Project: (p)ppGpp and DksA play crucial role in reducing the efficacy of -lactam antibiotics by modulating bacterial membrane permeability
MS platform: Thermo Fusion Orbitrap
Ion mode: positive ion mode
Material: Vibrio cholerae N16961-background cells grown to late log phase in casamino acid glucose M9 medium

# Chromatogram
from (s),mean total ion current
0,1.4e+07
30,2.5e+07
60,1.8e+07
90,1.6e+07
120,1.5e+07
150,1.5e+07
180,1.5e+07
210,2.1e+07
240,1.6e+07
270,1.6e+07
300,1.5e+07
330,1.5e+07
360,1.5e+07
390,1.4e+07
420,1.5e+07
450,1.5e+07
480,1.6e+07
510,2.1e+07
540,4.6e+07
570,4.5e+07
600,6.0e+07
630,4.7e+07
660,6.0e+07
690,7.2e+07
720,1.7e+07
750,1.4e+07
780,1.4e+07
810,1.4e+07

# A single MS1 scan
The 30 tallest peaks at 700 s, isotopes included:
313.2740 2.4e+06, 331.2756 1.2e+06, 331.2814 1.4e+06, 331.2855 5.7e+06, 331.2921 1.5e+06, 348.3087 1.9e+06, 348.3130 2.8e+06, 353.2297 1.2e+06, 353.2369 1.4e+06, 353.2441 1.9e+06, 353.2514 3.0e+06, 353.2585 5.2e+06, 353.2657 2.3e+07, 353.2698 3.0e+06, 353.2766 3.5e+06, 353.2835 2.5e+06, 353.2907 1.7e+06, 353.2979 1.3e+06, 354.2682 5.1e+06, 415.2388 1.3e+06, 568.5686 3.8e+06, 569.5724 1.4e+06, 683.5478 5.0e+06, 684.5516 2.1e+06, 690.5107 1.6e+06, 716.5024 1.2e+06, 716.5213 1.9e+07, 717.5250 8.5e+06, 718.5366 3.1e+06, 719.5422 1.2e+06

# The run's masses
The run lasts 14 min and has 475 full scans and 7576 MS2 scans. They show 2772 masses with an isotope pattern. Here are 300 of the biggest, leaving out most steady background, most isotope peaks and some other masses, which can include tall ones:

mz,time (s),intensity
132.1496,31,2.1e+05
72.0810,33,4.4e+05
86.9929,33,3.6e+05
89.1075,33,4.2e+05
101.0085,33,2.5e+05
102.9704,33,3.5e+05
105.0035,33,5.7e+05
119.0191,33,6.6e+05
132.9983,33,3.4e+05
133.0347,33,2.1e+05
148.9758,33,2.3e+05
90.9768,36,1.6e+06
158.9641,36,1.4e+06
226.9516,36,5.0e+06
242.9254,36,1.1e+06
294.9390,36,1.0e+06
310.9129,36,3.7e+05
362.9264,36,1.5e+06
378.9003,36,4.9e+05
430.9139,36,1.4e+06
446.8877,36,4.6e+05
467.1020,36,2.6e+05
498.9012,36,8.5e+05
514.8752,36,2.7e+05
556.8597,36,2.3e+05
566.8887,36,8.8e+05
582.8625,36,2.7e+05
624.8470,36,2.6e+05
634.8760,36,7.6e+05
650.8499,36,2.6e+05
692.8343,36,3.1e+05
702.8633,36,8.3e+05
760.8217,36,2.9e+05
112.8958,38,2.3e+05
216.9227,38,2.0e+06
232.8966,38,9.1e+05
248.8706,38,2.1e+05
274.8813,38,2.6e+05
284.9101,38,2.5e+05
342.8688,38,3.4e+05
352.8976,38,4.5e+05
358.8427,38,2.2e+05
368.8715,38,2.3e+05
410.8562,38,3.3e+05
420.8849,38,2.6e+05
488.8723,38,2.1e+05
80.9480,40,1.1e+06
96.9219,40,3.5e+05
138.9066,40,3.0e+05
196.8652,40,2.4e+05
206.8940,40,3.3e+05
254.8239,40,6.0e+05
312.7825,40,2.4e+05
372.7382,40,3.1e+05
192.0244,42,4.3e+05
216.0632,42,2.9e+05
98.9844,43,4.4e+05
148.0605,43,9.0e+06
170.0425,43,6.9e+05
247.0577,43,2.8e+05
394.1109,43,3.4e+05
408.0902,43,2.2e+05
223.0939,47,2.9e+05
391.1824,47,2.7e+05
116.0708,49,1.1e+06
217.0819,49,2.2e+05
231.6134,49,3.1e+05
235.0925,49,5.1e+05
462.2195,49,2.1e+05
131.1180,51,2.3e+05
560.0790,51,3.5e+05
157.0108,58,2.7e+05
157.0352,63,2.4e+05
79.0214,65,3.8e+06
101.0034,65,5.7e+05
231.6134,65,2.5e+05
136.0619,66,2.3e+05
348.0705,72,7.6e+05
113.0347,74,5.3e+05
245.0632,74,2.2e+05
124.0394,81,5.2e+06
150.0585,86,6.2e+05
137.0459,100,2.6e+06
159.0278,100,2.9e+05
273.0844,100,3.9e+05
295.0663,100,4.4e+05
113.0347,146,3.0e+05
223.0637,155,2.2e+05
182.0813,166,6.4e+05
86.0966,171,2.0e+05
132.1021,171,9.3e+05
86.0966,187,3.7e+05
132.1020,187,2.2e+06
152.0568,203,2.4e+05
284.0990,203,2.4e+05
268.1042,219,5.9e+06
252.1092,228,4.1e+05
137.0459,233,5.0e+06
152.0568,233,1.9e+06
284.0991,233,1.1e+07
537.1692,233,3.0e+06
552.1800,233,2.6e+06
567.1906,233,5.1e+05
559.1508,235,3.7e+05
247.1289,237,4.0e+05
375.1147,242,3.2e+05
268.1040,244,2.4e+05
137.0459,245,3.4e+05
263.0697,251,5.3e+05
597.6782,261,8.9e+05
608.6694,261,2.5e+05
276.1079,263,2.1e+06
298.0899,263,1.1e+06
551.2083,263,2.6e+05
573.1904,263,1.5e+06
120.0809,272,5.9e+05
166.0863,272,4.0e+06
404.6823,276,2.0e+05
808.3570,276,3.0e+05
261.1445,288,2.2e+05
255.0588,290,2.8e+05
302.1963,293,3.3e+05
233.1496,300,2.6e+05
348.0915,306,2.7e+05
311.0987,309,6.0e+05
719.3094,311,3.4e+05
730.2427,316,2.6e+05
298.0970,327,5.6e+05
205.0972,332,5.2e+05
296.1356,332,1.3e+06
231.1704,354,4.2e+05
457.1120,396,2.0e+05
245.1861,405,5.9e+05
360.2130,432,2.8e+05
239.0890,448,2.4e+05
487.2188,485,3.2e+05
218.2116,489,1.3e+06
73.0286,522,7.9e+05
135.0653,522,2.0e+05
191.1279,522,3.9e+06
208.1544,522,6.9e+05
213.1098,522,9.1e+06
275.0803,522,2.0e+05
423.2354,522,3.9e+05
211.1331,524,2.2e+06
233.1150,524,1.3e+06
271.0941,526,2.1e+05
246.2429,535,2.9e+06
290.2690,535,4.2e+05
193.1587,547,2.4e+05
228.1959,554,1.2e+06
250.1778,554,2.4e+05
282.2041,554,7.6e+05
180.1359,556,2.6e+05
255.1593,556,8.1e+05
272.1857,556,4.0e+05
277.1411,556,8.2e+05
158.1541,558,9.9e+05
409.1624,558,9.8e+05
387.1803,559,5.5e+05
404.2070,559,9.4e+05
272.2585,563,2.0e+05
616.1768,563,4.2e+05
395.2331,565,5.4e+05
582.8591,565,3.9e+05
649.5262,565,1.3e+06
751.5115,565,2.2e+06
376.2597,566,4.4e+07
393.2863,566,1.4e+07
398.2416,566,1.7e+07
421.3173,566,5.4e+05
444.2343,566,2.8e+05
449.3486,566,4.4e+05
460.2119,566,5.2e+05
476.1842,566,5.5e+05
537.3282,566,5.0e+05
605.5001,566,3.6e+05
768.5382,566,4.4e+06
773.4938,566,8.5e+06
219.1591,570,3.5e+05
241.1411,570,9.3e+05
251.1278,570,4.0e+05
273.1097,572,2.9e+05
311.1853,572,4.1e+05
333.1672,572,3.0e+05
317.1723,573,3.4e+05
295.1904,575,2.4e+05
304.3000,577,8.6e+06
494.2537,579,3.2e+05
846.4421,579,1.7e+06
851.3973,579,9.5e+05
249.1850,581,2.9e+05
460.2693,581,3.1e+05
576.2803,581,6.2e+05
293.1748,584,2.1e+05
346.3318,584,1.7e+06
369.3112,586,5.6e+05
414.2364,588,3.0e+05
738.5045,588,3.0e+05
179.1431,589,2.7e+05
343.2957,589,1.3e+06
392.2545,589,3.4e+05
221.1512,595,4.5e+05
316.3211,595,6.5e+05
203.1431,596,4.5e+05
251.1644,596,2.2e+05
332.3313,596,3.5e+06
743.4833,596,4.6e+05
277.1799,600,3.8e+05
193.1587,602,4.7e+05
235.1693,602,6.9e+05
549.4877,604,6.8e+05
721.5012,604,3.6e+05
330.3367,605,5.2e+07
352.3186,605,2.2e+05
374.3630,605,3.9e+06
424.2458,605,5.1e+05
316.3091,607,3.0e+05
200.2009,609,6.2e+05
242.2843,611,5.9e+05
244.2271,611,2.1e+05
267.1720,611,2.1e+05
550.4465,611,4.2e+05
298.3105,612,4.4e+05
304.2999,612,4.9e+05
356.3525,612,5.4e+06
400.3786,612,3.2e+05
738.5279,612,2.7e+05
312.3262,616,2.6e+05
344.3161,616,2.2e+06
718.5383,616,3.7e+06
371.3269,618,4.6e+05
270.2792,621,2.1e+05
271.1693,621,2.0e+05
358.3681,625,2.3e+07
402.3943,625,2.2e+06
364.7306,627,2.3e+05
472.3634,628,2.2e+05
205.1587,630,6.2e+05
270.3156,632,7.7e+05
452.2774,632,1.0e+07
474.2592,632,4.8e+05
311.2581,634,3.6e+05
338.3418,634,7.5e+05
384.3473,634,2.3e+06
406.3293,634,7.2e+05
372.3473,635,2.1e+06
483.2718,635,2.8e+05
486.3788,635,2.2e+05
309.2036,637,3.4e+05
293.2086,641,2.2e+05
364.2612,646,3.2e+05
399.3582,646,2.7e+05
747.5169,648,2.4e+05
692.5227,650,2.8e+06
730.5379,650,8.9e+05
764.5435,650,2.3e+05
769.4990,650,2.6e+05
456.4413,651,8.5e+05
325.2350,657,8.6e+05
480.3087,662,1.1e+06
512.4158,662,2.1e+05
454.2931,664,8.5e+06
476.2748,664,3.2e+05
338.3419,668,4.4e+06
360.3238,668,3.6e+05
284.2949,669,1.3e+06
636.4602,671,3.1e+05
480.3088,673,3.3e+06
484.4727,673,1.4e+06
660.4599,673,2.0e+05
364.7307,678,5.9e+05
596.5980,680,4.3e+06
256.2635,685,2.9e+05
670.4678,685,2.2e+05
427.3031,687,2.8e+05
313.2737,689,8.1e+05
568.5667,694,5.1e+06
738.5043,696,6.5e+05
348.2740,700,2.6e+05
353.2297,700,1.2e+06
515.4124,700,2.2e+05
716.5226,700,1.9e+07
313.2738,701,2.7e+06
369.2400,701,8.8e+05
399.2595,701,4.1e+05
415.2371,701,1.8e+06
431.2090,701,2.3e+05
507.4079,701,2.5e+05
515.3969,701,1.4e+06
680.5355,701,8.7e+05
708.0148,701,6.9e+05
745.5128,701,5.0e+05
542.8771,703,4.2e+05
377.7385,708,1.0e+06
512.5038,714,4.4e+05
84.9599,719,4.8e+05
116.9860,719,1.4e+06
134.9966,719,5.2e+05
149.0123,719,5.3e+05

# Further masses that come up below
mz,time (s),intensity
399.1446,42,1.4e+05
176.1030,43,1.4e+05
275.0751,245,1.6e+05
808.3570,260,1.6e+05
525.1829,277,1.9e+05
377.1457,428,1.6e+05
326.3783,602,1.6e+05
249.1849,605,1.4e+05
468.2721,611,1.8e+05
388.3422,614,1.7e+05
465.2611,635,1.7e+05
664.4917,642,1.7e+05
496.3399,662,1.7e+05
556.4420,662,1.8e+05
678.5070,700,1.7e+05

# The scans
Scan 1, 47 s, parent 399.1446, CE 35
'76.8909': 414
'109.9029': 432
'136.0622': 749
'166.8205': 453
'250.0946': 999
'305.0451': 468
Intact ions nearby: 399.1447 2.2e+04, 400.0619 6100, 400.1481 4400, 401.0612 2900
Peaks explained: 250.0946 C10H12N5O3+, 136.0622 C5H6N5+. Tentatively S-adenosyl-L-methionine, C[S+](CCC(N)C(=O)O)CC1OC(n2cnc3c(N)ncnc32)C(O)C1O (C15H23N6O5S, [M]+).

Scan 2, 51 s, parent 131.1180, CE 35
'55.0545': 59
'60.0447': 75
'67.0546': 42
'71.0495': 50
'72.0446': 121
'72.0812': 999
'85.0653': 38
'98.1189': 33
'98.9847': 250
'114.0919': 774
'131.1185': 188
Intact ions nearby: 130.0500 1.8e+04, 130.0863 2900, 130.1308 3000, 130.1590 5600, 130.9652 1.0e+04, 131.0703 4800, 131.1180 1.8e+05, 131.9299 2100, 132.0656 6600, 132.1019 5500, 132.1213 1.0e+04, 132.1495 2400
Assigned ions: 114.0919 C6H12NO+, 72.0812 C4H10N+, 72.0446 C3H6NO+. [M+H]+, C6H14N2O, CC(=O)NCCCCN, N-acetylputrescine [level 2]

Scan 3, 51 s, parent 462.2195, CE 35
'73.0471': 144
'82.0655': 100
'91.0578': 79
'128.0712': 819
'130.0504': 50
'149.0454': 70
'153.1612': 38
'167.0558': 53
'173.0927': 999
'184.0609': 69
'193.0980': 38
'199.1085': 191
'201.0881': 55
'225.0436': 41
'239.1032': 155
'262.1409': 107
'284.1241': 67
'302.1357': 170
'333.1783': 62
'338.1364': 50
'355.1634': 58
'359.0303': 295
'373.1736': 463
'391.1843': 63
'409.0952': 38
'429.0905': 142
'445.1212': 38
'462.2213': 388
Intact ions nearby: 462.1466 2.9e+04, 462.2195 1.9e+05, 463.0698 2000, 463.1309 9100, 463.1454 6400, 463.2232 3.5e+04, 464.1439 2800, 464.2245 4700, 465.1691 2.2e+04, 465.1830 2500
Tentatively Ala-gamma-Glu-meso-Dap-Ala, CC(N)C(=O)NC(CCC(=O)NC(CCCC(N)C(=O)O)C(=O)NC(C)C(=O)O)C(=O)O or a related isomer (C18H31N5O9, [M+H]+). (p = 0.68)

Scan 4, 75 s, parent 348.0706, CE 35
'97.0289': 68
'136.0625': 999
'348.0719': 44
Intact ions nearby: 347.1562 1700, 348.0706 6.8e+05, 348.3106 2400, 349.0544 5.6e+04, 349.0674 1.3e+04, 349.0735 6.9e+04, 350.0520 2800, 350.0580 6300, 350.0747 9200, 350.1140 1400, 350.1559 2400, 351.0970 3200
[M+H]+ of C10H14N5O7P; probably adenosine 5'-monophosphate, Nc1ncnc2c1ncn2C1OC(COP(=O)(O)O)C(O)C1O or a near isomer. (p = 0.81).
Ranked candidates: adenosine 5'-monophosphate, Nc1ncnc2c1ncn2C1OC(COP(=O)(O)O)C(O)C1O as [M+H]+: 41% | 2'-Adenylic acid, Nc1ncnc2c1ncn2C1OC(CO)C(O)C1OP(=O)(O)O as [M+H]+: 11% | 3'-AMP, Nc1ncnc2c1ncn2C1OC(CO)C(OP(=O)(O)O)C1O as [M+H]+: 5% | Nc1ncnc2c1ncn2C1OC(CO)C(O[P+](O)(O)O)C1O as [M]+: 4% | Alpha-adenosine monophosphate, Nc1ncnc2ncn(C3OC(COP(=O)(O)O)C(O)C3O)c12 as [M+H]+: 3% | other: 36%

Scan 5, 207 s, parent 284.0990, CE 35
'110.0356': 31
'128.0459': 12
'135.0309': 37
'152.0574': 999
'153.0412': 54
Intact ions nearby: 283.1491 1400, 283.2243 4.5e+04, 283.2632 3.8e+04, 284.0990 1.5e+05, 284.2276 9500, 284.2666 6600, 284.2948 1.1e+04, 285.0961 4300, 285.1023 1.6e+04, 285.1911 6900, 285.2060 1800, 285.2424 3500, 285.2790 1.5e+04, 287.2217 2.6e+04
Losses: C5H8O4 (an anhydropentose) to 152.0574. Diagnostic: 152.0574 protonated guanine. C10H13N5O5, seen as [M+H]+. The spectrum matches Guanosine, OC1C(O)C(CO)OC1n1cnc2c(=O)nc(N)[nH]c21 (MSI level 2).

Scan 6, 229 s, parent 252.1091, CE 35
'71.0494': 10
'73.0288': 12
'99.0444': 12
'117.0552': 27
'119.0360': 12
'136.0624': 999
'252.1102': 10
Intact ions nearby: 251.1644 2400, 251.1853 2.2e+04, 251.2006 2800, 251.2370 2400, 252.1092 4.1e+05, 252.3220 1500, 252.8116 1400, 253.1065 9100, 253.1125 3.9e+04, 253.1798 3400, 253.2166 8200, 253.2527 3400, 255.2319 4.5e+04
Marker ions: 136.0624 protonated adenine. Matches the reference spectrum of Deoxyadenosine. Formula C10H13N5O3, ion [M+H]+, structure Nc1ncnc2c1ncn2C1CC(O)C(CO)O1. Ambiguous: 5'-deoxyadenosine (CC1OC(n2cnc3c(N)ncnc32)C(O)C1O) fits too.

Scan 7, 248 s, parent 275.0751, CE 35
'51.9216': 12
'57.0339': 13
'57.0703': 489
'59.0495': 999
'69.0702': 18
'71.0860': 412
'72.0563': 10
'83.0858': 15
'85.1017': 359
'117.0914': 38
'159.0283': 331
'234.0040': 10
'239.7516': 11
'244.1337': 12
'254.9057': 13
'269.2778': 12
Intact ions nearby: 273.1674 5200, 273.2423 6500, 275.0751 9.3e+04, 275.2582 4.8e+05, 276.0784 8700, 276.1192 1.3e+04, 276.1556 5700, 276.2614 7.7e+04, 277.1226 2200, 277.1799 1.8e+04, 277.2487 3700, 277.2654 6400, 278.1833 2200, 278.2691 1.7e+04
Tentatively Deoxyinosine, O=c1[nH]cnc2c1ncn2C1CC(O)C(CO)O1 or a related isomer (C10H12N4O4, [M+Na]+). (p = 0.54) The spectrum may be mixed.
Ranked candidates for C10H12N4O4 [M+Na]+: Deoxyinosine, O=c1[nH]cnc2c1ncn2C1CC(O)C(CO)O1: 38% | other: 62%

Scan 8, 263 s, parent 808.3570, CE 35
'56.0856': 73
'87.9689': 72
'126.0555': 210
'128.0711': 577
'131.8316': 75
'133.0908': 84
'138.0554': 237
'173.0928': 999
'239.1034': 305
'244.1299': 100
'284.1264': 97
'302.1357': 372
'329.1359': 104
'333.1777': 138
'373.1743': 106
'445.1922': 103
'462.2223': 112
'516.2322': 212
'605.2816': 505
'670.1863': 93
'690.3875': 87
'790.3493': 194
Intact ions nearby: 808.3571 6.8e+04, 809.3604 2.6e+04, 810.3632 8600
Tentatively CC(=O)NC1C(O)OC(CO)C(O)C1OC(C)C(=O)NC(C)C(=O)NC(CCC(=O)NC(CCCC(N)C(=O)O)C(=O)NC(C)C(=O)NC(C)C(=O)O)C(=O)O or a related isomer (C32H53N7O17, [M+H]+). (p = 0.62)

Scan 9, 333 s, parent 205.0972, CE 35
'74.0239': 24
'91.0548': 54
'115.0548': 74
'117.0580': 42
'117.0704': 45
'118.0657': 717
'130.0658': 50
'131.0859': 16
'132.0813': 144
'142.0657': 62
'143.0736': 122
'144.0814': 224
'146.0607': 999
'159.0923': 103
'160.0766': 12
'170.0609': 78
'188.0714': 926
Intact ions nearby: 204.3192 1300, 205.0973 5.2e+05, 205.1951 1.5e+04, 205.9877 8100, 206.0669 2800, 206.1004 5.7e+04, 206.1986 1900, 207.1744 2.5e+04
Putatively Tryptophan (C11H12N2O2, [M+H]+): NC(Cc1c[nH]c2ccccc12)C(=O)O

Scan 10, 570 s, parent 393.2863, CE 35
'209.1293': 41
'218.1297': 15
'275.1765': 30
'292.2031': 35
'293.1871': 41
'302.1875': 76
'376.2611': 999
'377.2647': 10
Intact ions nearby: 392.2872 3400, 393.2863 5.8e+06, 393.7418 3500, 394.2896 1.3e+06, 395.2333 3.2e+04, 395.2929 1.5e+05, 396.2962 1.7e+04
Tentatively CC(C)(C)C(=O)Nc1cc(NC(=O)C(C)(C)C)cc(NC(=O)C(C)(C)C)c1 (C21H33N3O3, [M+NH4]+). (p = 0.66).
Ranked candidates for C21H33N3O3 [M+NH4]+: CC(C)(C)C(=O)Nc1cc(NC(=O)C(C)(C)C)cc(NC(=O)C(C)(C)C)c1: 66% | N-[3,5-bis(2-methylbutanoylamino)phenyl]-2-methylbutanamide, CCC(C)C(=O)Nc1cc(NC(=O)C(C)CC)cc(NC(=O)C(C)CC)c1: 5% | other: 29%

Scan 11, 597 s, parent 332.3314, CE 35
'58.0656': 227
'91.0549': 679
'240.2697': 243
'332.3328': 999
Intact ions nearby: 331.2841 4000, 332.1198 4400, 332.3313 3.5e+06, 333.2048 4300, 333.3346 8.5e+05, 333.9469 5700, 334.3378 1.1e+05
Fragments: 240.2697 C16H34N+, 91.0549 C7H7+, 58.0656 C3H8N+. [M]+ of C23H42N: Benzyl-dimethyl-tetradecylammonium, CCCCCCCCCCCCCC[N+](C)(C)Cc1ccccc1, or an isomer much like it. (p = 0.97)

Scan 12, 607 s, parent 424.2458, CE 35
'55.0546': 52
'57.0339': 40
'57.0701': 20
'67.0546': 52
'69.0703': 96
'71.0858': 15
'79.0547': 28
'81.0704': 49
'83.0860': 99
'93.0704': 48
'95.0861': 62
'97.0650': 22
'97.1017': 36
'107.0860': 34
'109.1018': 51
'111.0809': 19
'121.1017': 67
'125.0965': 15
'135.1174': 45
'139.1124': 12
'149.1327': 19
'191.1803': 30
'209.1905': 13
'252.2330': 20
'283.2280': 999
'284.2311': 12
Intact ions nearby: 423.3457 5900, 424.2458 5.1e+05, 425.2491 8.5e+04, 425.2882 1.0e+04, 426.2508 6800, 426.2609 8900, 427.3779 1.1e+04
Fragments: 283.2280 C17H31O3+, 121.1017 C9H13+, 83.0860 C6H11+, 69.0703 C5H9+. [M+H]+ of LPE 14:1, C19H38NO7P (rule-based lipid annotation).

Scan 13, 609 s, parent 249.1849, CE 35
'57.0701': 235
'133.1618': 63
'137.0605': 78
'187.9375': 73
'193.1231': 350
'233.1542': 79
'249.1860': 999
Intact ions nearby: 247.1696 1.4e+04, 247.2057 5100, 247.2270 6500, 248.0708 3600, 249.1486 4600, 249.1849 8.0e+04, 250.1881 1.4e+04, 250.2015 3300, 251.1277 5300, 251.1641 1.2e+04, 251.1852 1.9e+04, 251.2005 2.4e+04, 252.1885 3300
[M+H]+ of C16H24O2, probably 3',5'-Bis(tert-butyl)-4'-hydroxyacetophenone, CC(=O)c1cc(C(C)(C)C)c(O)c(C(C)(C)C)c1. (p = 0.74).
Ranked candidates for C16H24O2 [M+H]+: 3',5'-Bis(tert-butyl)-4'-hydroxyacetophenone, CC(=O)c1cc(C(C)(C)C)c(O)c(C(C)(C)C)c1: 74% | 1-(3,5-ditert-butyl-2-hydroxyphenyl)ethanone, CC(=O)c1cc(C(C)(C)C)cc(C(C)(C)C)c1O: 3% | 7-tert-butyl-2,2,8-trimethyl-3,4-dihydrochromen-6-ol, Cc1c2c(cc(O)c1C(C)(C)C)CCC(C)(C)O2: 3% | other: 20%

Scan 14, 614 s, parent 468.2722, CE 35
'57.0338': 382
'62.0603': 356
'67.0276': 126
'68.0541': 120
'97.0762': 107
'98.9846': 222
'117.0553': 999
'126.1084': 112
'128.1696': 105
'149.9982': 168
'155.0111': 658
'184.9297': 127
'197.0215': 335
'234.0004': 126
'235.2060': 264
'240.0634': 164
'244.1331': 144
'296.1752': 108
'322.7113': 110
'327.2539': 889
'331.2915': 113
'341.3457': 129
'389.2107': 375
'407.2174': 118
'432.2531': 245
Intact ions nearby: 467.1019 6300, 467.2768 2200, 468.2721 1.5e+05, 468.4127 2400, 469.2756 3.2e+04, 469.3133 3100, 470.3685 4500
Tentatively the lipid PE 16:0 (C21H42NO8P, [M+H]+). (p = 0.62)

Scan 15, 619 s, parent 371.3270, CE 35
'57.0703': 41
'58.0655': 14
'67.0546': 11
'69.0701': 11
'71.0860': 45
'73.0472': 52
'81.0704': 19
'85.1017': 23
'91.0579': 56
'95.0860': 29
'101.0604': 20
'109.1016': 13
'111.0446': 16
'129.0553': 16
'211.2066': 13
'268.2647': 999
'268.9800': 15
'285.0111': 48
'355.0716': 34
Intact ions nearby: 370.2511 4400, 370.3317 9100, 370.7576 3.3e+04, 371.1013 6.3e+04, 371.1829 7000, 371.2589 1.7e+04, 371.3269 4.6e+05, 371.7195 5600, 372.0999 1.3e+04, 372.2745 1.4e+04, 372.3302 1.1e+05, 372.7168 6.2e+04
Peaks explained: 268.2647 C17H34NO+, 95.0860 C7H11+, 85.1017 C6H13+, 81.0704 C6H9+, 71.0860 C5H11+, 57.0703 C4H9+. C21H43N2O3, seen as [M]+. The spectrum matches Myristamidopropyl betaine, CCCCCCCCCCCCCC(=O)NCCC[N+](C)(C)CC(=O)O (MSI level 2). The spectrum does not place double bonds or branches.

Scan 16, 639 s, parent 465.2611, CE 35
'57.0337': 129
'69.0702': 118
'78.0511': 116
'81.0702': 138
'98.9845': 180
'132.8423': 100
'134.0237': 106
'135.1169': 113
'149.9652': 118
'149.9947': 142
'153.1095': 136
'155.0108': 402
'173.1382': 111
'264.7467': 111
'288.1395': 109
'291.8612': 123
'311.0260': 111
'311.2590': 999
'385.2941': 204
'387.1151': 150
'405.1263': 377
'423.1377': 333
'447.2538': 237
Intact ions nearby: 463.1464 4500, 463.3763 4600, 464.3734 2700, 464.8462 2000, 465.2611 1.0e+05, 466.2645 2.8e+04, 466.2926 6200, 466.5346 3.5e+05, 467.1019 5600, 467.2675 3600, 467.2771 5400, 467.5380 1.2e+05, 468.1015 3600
Likely the lipid LPG 16:1 (C22H43O9P, [M+H-H2O]+). Another ion of the same compound would help confirm this. (p = 0.84)

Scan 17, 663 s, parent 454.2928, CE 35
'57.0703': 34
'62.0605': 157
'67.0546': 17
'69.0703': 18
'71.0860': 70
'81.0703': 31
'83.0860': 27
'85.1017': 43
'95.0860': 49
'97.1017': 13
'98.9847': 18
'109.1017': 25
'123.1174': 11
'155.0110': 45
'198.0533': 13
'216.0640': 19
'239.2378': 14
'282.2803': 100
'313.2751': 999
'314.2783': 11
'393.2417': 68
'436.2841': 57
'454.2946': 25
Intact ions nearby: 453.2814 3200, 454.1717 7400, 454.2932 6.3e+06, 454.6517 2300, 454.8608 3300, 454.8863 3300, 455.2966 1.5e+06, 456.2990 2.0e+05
LPE 16:0, C21H44NO7P, [M+H]+; lysophosphatidylethanolamine by its class-specific fragments.

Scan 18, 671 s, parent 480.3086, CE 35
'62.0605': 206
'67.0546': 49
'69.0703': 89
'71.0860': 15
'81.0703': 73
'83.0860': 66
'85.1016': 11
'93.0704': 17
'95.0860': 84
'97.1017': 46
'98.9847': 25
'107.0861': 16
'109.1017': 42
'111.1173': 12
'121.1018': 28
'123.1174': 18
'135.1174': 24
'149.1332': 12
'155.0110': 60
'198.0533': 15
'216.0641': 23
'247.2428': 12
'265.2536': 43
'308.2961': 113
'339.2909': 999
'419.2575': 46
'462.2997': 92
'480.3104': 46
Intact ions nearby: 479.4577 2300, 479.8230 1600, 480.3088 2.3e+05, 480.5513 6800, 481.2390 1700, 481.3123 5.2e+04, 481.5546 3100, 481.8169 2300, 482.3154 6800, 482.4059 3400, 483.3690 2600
Lipid: LPE 18:1 (C23H46NO7P, [M+H]+).

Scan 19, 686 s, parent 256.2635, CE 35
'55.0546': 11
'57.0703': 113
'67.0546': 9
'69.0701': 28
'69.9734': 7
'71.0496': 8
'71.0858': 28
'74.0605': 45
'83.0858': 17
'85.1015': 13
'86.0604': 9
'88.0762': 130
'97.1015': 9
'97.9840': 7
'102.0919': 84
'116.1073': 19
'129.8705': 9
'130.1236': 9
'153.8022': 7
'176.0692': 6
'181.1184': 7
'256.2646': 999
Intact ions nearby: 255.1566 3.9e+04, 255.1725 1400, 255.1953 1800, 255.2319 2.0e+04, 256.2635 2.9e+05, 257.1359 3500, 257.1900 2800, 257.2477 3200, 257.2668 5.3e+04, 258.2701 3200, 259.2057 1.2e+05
Fragment formulas: 88.0762 C4H10NO+, 57.0703 C4H9+. C16H33NO, seen as [M+H]+. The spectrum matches Palmitamide, CCCCCCCCCCCCCCCC(N)=O (MSI level 2). Shorthand FA 16:0 amide. The spectrum does not place double bonds or branches.

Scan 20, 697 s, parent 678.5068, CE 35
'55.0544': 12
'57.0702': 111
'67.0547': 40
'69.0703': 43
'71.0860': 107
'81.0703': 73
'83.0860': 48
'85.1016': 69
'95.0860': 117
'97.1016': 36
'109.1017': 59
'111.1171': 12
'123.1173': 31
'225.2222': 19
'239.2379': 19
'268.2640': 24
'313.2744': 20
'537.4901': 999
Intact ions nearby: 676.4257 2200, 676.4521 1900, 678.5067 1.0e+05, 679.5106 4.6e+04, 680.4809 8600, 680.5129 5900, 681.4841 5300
PE 31:0, C36H72NO8P, [M+H]+; phosphatidylethanolamine by its class-specific fragments. Sum composition; the individual chains are not resolved.

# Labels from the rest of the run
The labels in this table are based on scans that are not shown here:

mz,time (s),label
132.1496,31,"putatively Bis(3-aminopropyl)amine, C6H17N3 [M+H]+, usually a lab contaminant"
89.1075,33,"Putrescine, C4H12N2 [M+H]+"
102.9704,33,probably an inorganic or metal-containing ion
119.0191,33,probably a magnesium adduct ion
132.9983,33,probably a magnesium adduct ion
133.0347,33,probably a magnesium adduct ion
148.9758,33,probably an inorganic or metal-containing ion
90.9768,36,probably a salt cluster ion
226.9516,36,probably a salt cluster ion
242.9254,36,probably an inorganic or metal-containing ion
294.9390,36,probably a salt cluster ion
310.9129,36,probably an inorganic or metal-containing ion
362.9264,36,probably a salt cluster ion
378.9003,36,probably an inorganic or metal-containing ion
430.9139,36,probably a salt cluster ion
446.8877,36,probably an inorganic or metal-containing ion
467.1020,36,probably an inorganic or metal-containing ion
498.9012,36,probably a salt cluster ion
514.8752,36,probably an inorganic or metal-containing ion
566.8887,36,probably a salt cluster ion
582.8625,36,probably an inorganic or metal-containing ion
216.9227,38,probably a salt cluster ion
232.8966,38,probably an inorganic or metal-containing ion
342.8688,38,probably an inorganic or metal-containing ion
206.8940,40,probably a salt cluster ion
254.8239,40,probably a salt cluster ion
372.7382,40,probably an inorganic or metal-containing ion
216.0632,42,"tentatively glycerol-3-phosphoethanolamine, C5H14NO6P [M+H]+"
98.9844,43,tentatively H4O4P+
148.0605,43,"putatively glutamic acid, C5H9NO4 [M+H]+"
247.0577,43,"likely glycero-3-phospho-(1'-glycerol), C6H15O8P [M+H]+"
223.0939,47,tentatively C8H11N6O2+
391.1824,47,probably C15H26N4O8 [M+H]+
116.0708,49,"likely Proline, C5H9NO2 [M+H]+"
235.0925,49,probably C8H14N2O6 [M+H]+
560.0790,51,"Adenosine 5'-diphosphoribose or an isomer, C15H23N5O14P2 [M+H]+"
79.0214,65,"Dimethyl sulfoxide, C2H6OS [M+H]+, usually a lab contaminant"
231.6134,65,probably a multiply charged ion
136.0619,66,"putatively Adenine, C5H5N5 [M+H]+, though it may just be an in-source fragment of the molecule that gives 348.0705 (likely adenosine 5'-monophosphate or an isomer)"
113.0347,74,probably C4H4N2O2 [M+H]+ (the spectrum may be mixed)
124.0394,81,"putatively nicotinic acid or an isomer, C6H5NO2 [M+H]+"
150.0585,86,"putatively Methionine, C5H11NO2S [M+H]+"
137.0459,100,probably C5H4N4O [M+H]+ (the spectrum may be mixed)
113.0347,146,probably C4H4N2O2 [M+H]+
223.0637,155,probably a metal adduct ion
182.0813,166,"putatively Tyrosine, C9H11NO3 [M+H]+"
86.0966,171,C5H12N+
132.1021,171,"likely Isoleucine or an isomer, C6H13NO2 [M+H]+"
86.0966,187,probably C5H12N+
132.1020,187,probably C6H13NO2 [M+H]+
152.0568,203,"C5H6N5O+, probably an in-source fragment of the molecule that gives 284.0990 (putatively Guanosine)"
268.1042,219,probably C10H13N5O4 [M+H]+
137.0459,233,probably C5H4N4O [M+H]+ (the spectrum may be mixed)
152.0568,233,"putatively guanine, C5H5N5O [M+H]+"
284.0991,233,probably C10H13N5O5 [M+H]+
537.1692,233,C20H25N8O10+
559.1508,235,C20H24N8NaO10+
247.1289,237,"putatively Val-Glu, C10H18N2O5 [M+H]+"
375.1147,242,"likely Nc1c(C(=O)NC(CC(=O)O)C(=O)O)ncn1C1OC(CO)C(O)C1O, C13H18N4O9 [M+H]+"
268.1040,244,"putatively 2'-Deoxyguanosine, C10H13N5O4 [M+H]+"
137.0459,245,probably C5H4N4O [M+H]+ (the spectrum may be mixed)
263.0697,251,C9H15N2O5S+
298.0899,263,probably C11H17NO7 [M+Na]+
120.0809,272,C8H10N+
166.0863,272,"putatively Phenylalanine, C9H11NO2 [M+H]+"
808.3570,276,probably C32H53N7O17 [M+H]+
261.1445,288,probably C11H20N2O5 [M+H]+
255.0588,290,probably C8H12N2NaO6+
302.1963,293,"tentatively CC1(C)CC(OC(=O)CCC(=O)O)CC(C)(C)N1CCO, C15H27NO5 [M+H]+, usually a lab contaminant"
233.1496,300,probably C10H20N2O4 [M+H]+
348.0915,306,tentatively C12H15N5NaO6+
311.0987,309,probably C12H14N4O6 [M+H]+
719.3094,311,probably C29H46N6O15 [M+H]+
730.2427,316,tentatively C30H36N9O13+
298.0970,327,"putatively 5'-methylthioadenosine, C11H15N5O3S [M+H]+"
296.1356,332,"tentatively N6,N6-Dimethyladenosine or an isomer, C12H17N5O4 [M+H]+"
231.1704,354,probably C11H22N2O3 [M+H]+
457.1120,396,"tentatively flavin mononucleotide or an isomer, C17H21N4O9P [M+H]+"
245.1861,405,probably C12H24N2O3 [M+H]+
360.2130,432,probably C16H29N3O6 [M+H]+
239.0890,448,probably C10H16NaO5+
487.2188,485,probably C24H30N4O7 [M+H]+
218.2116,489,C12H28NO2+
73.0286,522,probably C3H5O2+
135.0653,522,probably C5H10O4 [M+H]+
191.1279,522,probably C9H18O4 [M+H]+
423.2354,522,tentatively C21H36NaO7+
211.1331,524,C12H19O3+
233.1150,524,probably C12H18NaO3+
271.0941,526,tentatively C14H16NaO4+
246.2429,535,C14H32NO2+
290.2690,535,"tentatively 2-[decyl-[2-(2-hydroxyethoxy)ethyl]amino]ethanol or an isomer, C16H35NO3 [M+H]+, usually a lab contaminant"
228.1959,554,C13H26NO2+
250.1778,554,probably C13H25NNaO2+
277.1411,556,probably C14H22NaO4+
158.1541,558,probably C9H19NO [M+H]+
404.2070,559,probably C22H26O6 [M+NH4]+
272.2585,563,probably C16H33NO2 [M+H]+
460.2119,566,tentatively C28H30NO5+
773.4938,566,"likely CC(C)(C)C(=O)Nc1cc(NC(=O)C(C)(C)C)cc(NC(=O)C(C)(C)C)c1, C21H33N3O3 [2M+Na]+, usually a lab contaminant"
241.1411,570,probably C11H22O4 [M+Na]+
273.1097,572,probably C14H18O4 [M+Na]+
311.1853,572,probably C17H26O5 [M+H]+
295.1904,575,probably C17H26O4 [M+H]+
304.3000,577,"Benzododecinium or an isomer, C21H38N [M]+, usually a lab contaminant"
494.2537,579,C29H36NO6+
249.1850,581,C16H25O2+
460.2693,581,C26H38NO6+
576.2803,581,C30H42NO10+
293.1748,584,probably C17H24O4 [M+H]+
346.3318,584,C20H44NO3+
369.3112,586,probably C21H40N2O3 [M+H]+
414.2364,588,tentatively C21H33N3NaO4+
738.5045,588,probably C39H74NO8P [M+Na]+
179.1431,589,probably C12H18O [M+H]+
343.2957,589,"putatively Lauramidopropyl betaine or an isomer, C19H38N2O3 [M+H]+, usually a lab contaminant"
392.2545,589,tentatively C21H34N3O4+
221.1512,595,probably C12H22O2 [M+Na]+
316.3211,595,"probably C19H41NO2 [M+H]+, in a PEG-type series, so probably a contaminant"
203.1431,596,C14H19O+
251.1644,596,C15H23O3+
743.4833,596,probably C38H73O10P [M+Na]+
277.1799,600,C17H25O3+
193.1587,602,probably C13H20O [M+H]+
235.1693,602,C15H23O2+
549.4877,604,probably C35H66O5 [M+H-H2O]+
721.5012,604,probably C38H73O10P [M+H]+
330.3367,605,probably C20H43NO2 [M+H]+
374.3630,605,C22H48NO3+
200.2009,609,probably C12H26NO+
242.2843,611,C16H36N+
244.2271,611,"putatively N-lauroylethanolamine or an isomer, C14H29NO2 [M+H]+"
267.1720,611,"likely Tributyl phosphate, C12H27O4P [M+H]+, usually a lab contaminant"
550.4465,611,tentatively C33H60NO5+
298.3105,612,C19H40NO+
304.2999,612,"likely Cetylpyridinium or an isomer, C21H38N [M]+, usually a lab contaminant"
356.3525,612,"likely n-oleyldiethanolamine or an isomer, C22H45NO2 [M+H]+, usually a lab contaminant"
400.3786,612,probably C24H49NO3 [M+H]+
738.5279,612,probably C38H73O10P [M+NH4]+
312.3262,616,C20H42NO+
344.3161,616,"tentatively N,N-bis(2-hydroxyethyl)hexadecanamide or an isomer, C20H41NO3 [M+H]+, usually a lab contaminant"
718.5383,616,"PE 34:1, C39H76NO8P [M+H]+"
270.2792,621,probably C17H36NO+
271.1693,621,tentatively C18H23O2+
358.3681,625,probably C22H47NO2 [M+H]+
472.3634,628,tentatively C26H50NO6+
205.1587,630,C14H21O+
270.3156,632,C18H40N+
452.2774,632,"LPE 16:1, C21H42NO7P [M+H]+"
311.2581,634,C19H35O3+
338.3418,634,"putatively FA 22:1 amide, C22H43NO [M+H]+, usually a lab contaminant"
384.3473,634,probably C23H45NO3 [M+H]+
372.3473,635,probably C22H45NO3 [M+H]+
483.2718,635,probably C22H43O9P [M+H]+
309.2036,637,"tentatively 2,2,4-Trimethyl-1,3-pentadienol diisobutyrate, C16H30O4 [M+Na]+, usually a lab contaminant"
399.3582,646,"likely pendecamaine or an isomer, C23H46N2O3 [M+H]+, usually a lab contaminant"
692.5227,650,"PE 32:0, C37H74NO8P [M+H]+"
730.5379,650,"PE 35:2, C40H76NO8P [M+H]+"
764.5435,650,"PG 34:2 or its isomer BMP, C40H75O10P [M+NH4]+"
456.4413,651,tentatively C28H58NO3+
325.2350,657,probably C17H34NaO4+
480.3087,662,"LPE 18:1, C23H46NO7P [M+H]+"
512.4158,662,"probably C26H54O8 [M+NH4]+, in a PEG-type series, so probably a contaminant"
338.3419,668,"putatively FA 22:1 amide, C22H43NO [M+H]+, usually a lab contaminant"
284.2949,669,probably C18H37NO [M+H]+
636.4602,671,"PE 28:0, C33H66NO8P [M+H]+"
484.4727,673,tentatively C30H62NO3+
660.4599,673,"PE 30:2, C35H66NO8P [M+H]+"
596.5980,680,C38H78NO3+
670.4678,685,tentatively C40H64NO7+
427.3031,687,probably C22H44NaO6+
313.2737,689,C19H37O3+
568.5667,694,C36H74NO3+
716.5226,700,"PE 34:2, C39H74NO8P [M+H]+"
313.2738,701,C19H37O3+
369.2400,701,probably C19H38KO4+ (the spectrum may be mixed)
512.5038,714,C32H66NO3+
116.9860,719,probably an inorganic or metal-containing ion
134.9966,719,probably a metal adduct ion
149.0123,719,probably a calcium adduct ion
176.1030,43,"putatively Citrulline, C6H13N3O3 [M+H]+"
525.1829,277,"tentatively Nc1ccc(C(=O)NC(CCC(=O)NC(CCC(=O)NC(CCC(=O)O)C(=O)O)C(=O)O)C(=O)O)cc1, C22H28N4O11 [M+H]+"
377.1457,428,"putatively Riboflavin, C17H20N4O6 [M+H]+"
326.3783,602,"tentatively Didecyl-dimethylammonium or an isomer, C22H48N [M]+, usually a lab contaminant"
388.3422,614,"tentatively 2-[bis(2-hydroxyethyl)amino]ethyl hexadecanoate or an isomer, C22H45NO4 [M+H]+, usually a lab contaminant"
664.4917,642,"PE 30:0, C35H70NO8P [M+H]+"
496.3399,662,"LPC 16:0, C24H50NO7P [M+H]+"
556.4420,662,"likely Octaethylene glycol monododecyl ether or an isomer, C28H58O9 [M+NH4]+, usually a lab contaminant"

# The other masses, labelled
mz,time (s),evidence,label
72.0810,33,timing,probably [M+H-NH3]+ of the molecule that gives 89.1075 (Putrescine)
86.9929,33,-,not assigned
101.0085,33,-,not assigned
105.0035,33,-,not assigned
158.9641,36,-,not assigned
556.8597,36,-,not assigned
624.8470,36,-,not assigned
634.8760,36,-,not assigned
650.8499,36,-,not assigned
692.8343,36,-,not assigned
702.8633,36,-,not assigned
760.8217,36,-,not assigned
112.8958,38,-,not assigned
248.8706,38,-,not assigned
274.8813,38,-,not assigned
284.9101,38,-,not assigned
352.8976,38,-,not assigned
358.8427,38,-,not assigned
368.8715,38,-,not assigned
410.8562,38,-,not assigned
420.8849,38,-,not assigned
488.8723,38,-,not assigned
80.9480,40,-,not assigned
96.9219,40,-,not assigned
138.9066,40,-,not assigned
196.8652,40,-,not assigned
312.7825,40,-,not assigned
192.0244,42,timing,probably [M+2Na-H]+ of the molecule that gives 148.0605 (putatively glutamic acid)
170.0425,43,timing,probably [M+Na]+ of the molecule that gives 148.0605 (putatively glutamic acid)
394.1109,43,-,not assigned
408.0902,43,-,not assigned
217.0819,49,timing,probably [M+H-H2O]+ of the molecule that gives 235.0925 (C8H14N2O6)
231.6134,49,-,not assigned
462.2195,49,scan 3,"tentatively Ala-gamma-Glu-meso-Dap-Ala or an isomer, C18H31N5O9 [M+H]+"
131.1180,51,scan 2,"putatively N-acetylputrescine, C6H14N2O [M+H]+"
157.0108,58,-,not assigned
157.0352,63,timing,"probably [2M+H]+ of the molecule that gives 79.0214 (Dimethyl sulfoxide), usually a lab contaminant"
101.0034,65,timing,"probably [M+Na]+ of the molecule that gives 79.0214 (Dimethyl sulfoxide), usually a lab contaminant"
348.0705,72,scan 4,"likely adenosine 5'-monophosphate or an isomer, C10H14N5O7P [M+H]+"
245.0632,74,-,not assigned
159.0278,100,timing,probably [M+Na]+ of the molecule that gives 137.0459 (C5H4N4O)
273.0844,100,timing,probably [2M+H]+ of the molecule that gives 137.0459 (C5H4N4O)
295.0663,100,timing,probably [2M+Na]+ of the molecule that gives 137.0459 (C5H4N4O)
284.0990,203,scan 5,"putatively Guanosine, C10H13N5O5 [M+H]+"
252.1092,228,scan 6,"putatively Deoxyadenosine or an isomer, C10H13N5O3 [M+H]+"
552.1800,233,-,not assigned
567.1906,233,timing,probably [2M+H]+ of the molecule that gives 284.0991 (C10H13N5O5)
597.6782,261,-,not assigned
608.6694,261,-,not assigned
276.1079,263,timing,probably [M+H]+ of the molecule that gives 298.0899 (C11H17NO7)
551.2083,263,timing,probably [2M+H]+ of the molecule that gives 298.0899 (C11H17NO7)
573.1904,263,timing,probably [2M+Na]+ of the molecule that gives 298.0899 (C11H17NO7)
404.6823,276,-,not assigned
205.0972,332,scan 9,"putatively Tryptophan, C11H12N2O2 [M+H]+"
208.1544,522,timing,probably [M+NH4]+ of the molecule that gives 191.1279 (C9H18O4)
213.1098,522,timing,probably [M+Na]+ of the molecule that gives 191.1279 (C9H18O4)
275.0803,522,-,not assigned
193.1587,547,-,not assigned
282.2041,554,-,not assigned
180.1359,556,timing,probably [M+Na]+ of the molecule that gives 158.1541 (C9H19NO)
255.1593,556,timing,probably [M+H]+ of the molecule that gives 277.1411 (C14H22O4)
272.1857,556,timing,probably [M+NH4]+ of the molecule that gives 277.1411 (C14H22O4)
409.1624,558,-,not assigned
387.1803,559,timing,probably [M+H]+ of the molecule that gives 404.2070 (C22H26O6)
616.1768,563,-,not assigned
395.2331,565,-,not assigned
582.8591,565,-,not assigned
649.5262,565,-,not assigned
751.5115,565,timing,"probably [2M+H]+ of the molecule that gives 773.4938 (C21H33N3O3), usually a lab contaminant"
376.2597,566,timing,"probably [M+H]+ of the molecule that gives 773.4938 (C21H33N3O3), usually a lab contaminant"
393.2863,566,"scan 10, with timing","probably [M+NH4]+ of the molecule that gives 773.4938 (C21H33N3O3), usually a lab contaminant"
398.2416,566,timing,"probably [M+Na]+ of the molecule that gives 773.4938 (C21H33N3O3), usually a lab contaminant"
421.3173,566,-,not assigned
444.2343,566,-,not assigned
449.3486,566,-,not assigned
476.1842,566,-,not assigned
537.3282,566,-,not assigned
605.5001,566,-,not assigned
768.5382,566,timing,"probably [2M+NH4]+ of the molecule that gives 773.4938 (C21H33N3O3), usually a lab contaminant"
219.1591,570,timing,probably [M+H]+ of the molecule that gives 241.1411 (C11H22O4)
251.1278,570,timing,probably [M+H]+ of the molecule that gives 273.1097 (C14H18O4)
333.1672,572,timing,probably [M+Na]+ of the molecule that gives 311.1853 (C17H26O5)
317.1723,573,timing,probably [M+Na]+ of the molecule that gives 295.1904 (C17H26O4)
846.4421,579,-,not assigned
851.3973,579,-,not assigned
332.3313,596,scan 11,"Benzyl-dimethyl-tetradecylammonium or an isomer, C23H42N [M]+, usually a lab contaminant"
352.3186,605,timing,probably [M+Na]+ of the molecule that gives 330.3367 (C20H43NO2)
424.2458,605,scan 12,"LPE 14:1, C19H38NO7P [M+H]+"
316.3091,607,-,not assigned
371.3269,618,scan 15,"putatively Myristamidopropyl betaine or an isomer, C21H43N2O3 [M]+, usually a lab contaminant"
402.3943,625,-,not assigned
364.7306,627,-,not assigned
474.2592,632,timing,probably [M+Na]+ of the molecule that gives 452.2774 (LPE 16:1)
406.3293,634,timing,probably [M+Na]+ of the molecule that gives 384.3473 (C23H45NO3)
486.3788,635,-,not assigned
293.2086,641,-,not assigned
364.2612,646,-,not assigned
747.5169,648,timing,probably [M+H]+ of the molecule that gives 764.5435 (PG 34:2 or its isomer BMP)
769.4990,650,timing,probably [M+Na]+ of the molecule that gives 764.5435 (PG 34:2 or its isomer BMP)
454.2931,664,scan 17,"LPE 16:0, C21H44NO7P [M+H]+"
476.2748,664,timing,probably [M+Na]+ of the molecule that gives 454.2931 (LPE 16:0)
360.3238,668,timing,"probably [M+Na]+ of the molecule that gives 338.3419 (putatively FA 22:1 amide), usually a lab contaminant"
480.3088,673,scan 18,"LPE 18:1, C23H46NO7P [M+H]+"
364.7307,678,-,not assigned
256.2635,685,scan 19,"putatively Palmitamide or an isomer, C16H33NO [M+H]+, usually a lab contaminant"
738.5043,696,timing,probably [M+Na]+ of the molecule that gives 716.5226 (PE 34:2)
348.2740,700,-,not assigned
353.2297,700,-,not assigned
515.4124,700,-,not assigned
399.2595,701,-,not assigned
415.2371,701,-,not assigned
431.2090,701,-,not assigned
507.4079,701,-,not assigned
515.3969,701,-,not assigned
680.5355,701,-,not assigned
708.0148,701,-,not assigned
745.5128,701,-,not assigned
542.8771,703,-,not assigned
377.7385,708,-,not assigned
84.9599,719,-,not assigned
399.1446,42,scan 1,"tentatively S-adenosyl-L-methionine, C15H23N6O5S [M]+"
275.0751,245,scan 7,"tentatively Deoxyinosine or an isomer, C10H12N4O4 [M+Na]+ (the spectrum may be mixed)"
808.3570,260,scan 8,"tentatively CC(=O)NC1C(O)OC(CO)C(O)C1OC(C)C(=O)NC(C)C(=O)NC(CCC(=O)NC(CCCC(N)C(=O)O)C(=O)NC(C)C(=O)NC(C)C(=O)O)C(=O)O or an isomer, C32H53N7O17 [M+H]+"
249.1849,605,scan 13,"likely 3',5'-Bis(tert-butyl)-4'-hydroxyacetophenone, C16H24O2 [M+H]+, usually a lab contaminant"
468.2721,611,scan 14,"tentatively PE 16:0, C21H42NO8P [M+H]+"
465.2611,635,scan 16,"likely LPG 16:1, C22H43O9P [M+H-H2O]+"
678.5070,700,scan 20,"PE 31:0, C36H72NO8P [M+H]+"

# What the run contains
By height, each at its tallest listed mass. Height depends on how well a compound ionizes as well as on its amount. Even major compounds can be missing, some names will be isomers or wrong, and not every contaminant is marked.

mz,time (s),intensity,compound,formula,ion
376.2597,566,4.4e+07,"likely CC(C)(C)C(=O)Nc1cc(NC(=O)C(C)(C)C)cc(NC(=O)C(C)(C)C)c1, usually a lab contaminant",C21H33N3O3,probably [M+H]+
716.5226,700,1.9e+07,PE 34:2,C39H74NO8P,[M+H]+
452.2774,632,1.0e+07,LPE 16:1,C21H42NO7P,[M+H]+
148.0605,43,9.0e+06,putatively glutamic acid,C5H9NO4,[M+H]+
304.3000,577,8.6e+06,"Benzododecinium or an isomer, usually a lab contaminant",C21H38N,[M]+
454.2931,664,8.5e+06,LPE 16:0,C21H44NO7P,[M+H]+
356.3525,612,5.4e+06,"likely n-oleyldiethanolamine or an isomer, usually a lab contaminant",C22H45NO2,[M+H]+
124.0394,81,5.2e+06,putatively nicotinic acid or an isomer,C6H5NO2,[M+H]+
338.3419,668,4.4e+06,"putatively FA 22:1 amide, usually a lab contaminant",C22H43NO,[M+H]+
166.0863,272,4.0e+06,putatively Phenylalanine,C9H11NO2,[M+H]+
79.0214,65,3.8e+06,"Dimethyl sulfoxide, usually a lab contaminant",C2H6OS,[M+H]+
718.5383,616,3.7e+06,PE 34:1,C39H76NO8P,[M+H]+
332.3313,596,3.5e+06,"Benzyl-dimethyl-tetradecylammonium or an isomer, usually a lab contaminant",C23H42N,[M]+
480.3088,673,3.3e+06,LPE 18:1,C23H46NO7P,[M+H]+
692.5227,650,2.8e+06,PE 32:0,C37H74NO8P,[M+H]+
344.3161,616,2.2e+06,"tentatively N,N-bis(2-hydroxyethyl)hexadecanamide or an isomer, usually a lab contaminant",C20H41NO3,[M+H]+
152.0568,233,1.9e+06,putatively guanine,C5H5N5O,[M+H]+
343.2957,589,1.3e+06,"putatively Lauramidopropyl betaine or an isomer, usually a lab contaminant",C19H38N2O3,[M+H]+
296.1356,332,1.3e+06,"tentatively N6,N6-Dimethyladenosine or an isomer",C12H17N5O4,[M+H]+
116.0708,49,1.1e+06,likely Proline,C5H9NO2,[M+H]+
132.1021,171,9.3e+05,likely Isoleucine or an isomer,C6H13NO2,[M+H]+
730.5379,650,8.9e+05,PE 35:2,C40H76NO8P,[M+H]+
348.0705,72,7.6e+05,likely adenosine 5'-monophosphate or an isomer,C10H14N5O7P,[M+H]+
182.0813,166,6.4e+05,putatively Tyrosine,C9H11NO3,[M+H]+
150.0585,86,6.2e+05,putatively Methionine,C5H11NO2S,[M+H]+
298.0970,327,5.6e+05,putatively 5'-methylthioadenosine,C11H15N5O3S,[M+H]+
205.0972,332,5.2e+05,putatively Tryptophan,C11H12N2O2,[M+H]+
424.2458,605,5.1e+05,LPE 14:1,C19H38NO7P,[M+H]+
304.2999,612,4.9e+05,"likely Cetylpyridinium or an isomer, usually a lab contaminant",C21H38N,[M]+
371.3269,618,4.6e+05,"putatively Myristamidopropyl betaine or an isomer, usually a lab contaminant",C21H43N2O3,[M]+
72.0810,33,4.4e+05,Putrescine,C4H12N2,probably [M+H-NH3]+
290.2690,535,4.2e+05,"tentatively 2-[decyl-[2-(2-hydroxyethoxy)ethyl]amino]ethanol or an isomer, usually a lab contaminant",C16H35NO3,[M+H]+
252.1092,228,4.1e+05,putatively Deoxyadenosine or an isomer,C10H13N5O3,[M+H]+
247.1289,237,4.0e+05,putatively Val-Glu,C10H18N2O5,[M+H]+
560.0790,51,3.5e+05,Adenosine 5'-diphosphoribose or an isomer,C15H23N5O14P2,[M+H]+
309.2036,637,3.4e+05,"tentatively 2,2,4-Trimethyl-1,3-pentadienol diisobutyrate, usually a lab contaminant",C16H30O4,[M+Na]+
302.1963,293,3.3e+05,"tentatively CC1(C)CC(OC(=O)CCC(=O)O)CC(C)(C)N1CCO, usually a lab contaminant",C15H27NO5,[M+H]+
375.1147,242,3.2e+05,likely Nc1c(C(=O)NC(CC(=O)O)C(=O)O)ncn1C1OC(CO)C(O)C1O,C13H18N4O9,[M+H]+
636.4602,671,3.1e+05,PE 28:0,C33H66NO8P,[M+H]+
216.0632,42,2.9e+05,tentatively glycerol-3-phosphoethanolamine,C5H14NO6P,[M+H]+
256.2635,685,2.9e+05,"putatively Palmitamide or an isomer, usually a lab contaminant",C16H33NO,[M+H]+
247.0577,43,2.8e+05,likely glycero-3-phospho-(1'-glycerol),C6H15O8P,[M+H]+
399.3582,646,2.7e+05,"likely pendecamaine or an isomer, usually a lab contaminant",C23H46N2O3,[M+H]+
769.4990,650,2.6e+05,PG 34:2 or its isomer BMP,C40H75O10P,probably [M+Na]+
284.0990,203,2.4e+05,putatively Guanosine,C10H13N5O5,[M+H]+
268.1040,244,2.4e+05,putatively 2'-Deoxyguanosine,C10H13N5O4,[M+H]+
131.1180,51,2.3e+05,putatively N-acetylputrescine,C6H14N2O,[M+H]+
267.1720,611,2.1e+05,"likely Tributyl phosphate, usually a lab contaminant",C12H27O4P,[M+H]+
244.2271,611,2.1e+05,putatively N-lauroylethanolamine or an isomer,C14H29NO2,[M+H]+
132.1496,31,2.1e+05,"putatively Bis(3-aminopropyl)amine, usually a lab contaminant",C6H17N3,[M+H]+
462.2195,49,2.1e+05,tentatively Ala-gamma-Glu-meso-Dap-Ala or an isomer,C18H31N5O9,[M+H]+
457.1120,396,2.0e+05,tentatively flavin mononucleotide or an isomer,C17H21N4O9P,[M+H]+
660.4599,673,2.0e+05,PE 30:2,C35H66NO8P,[M+H]+
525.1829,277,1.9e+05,tentatively Nc1ccc(C(=O)NC(CCC(=O)NC(CCC(=O)NC(CCC(=O)O)C(=O)O)C(=O)O)C(=O)O)cc1,C22H28N4O11,[M+H]+
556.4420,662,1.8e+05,"likely Octaethylene glycol monododecyl ether or an isomer, usually a lab contaminant",C28H58O9,[M+NH4]+
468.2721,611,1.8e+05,tentatively PE 16:0,C21H42NO8P,[M+H]+
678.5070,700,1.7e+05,PE 31:0,C36H72NO8P,[M+H]+
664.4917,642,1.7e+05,PE 30:0,C35H70NO8P,[M+H]+
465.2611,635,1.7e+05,likely LPG 16:1,C22H43O9P,[M+H-H2O]+
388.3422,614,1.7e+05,"tentatively 2-[bis(2-hydroxyethyl)amino]ethyl hexadecanoate or an isomer, usually a lab contaminant",C22H45NO4,[M+H]+
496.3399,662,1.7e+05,LPC 16:0,C24H50NO7P,[M+H]+
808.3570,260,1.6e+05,tentatively CC(=O)NC1C(O)OC(CO)C(O)C1OC(C)C(=O)NC(C)C(=O)NC(CCC(=O)NC(CCCC(N)C(=O)O)C(=O)NC(C)C(=O)NC(C)C(=O)O)C(=O)O or an isomer,C32H53N7O17,[M+H]+
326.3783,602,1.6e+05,"tentatively Didecyl-dimethylammonium or an isomer, usually a lab contaminant",C22H48N,[M]+
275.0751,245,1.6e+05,tentatively Deoxyinosine or an isomer (the spectrum may be mixed),C10H12N4O4,[M+Na]+
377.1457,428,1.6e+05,putatively Riboflavin,C17H20N4O6,[M+H]+
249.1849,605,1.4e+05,"likely 3',5'-Bis(tert-butyl)-4'-hydroxyacetophenone, usually a lab contaminant",C16H24O2,[M+H]+
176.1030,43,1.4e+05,putatively Citrulline,C6H13N3O3,[M+H]+
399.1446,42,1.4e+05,tentatively S-adenosyl-L-methionine,C15H23N6O5S,[M]+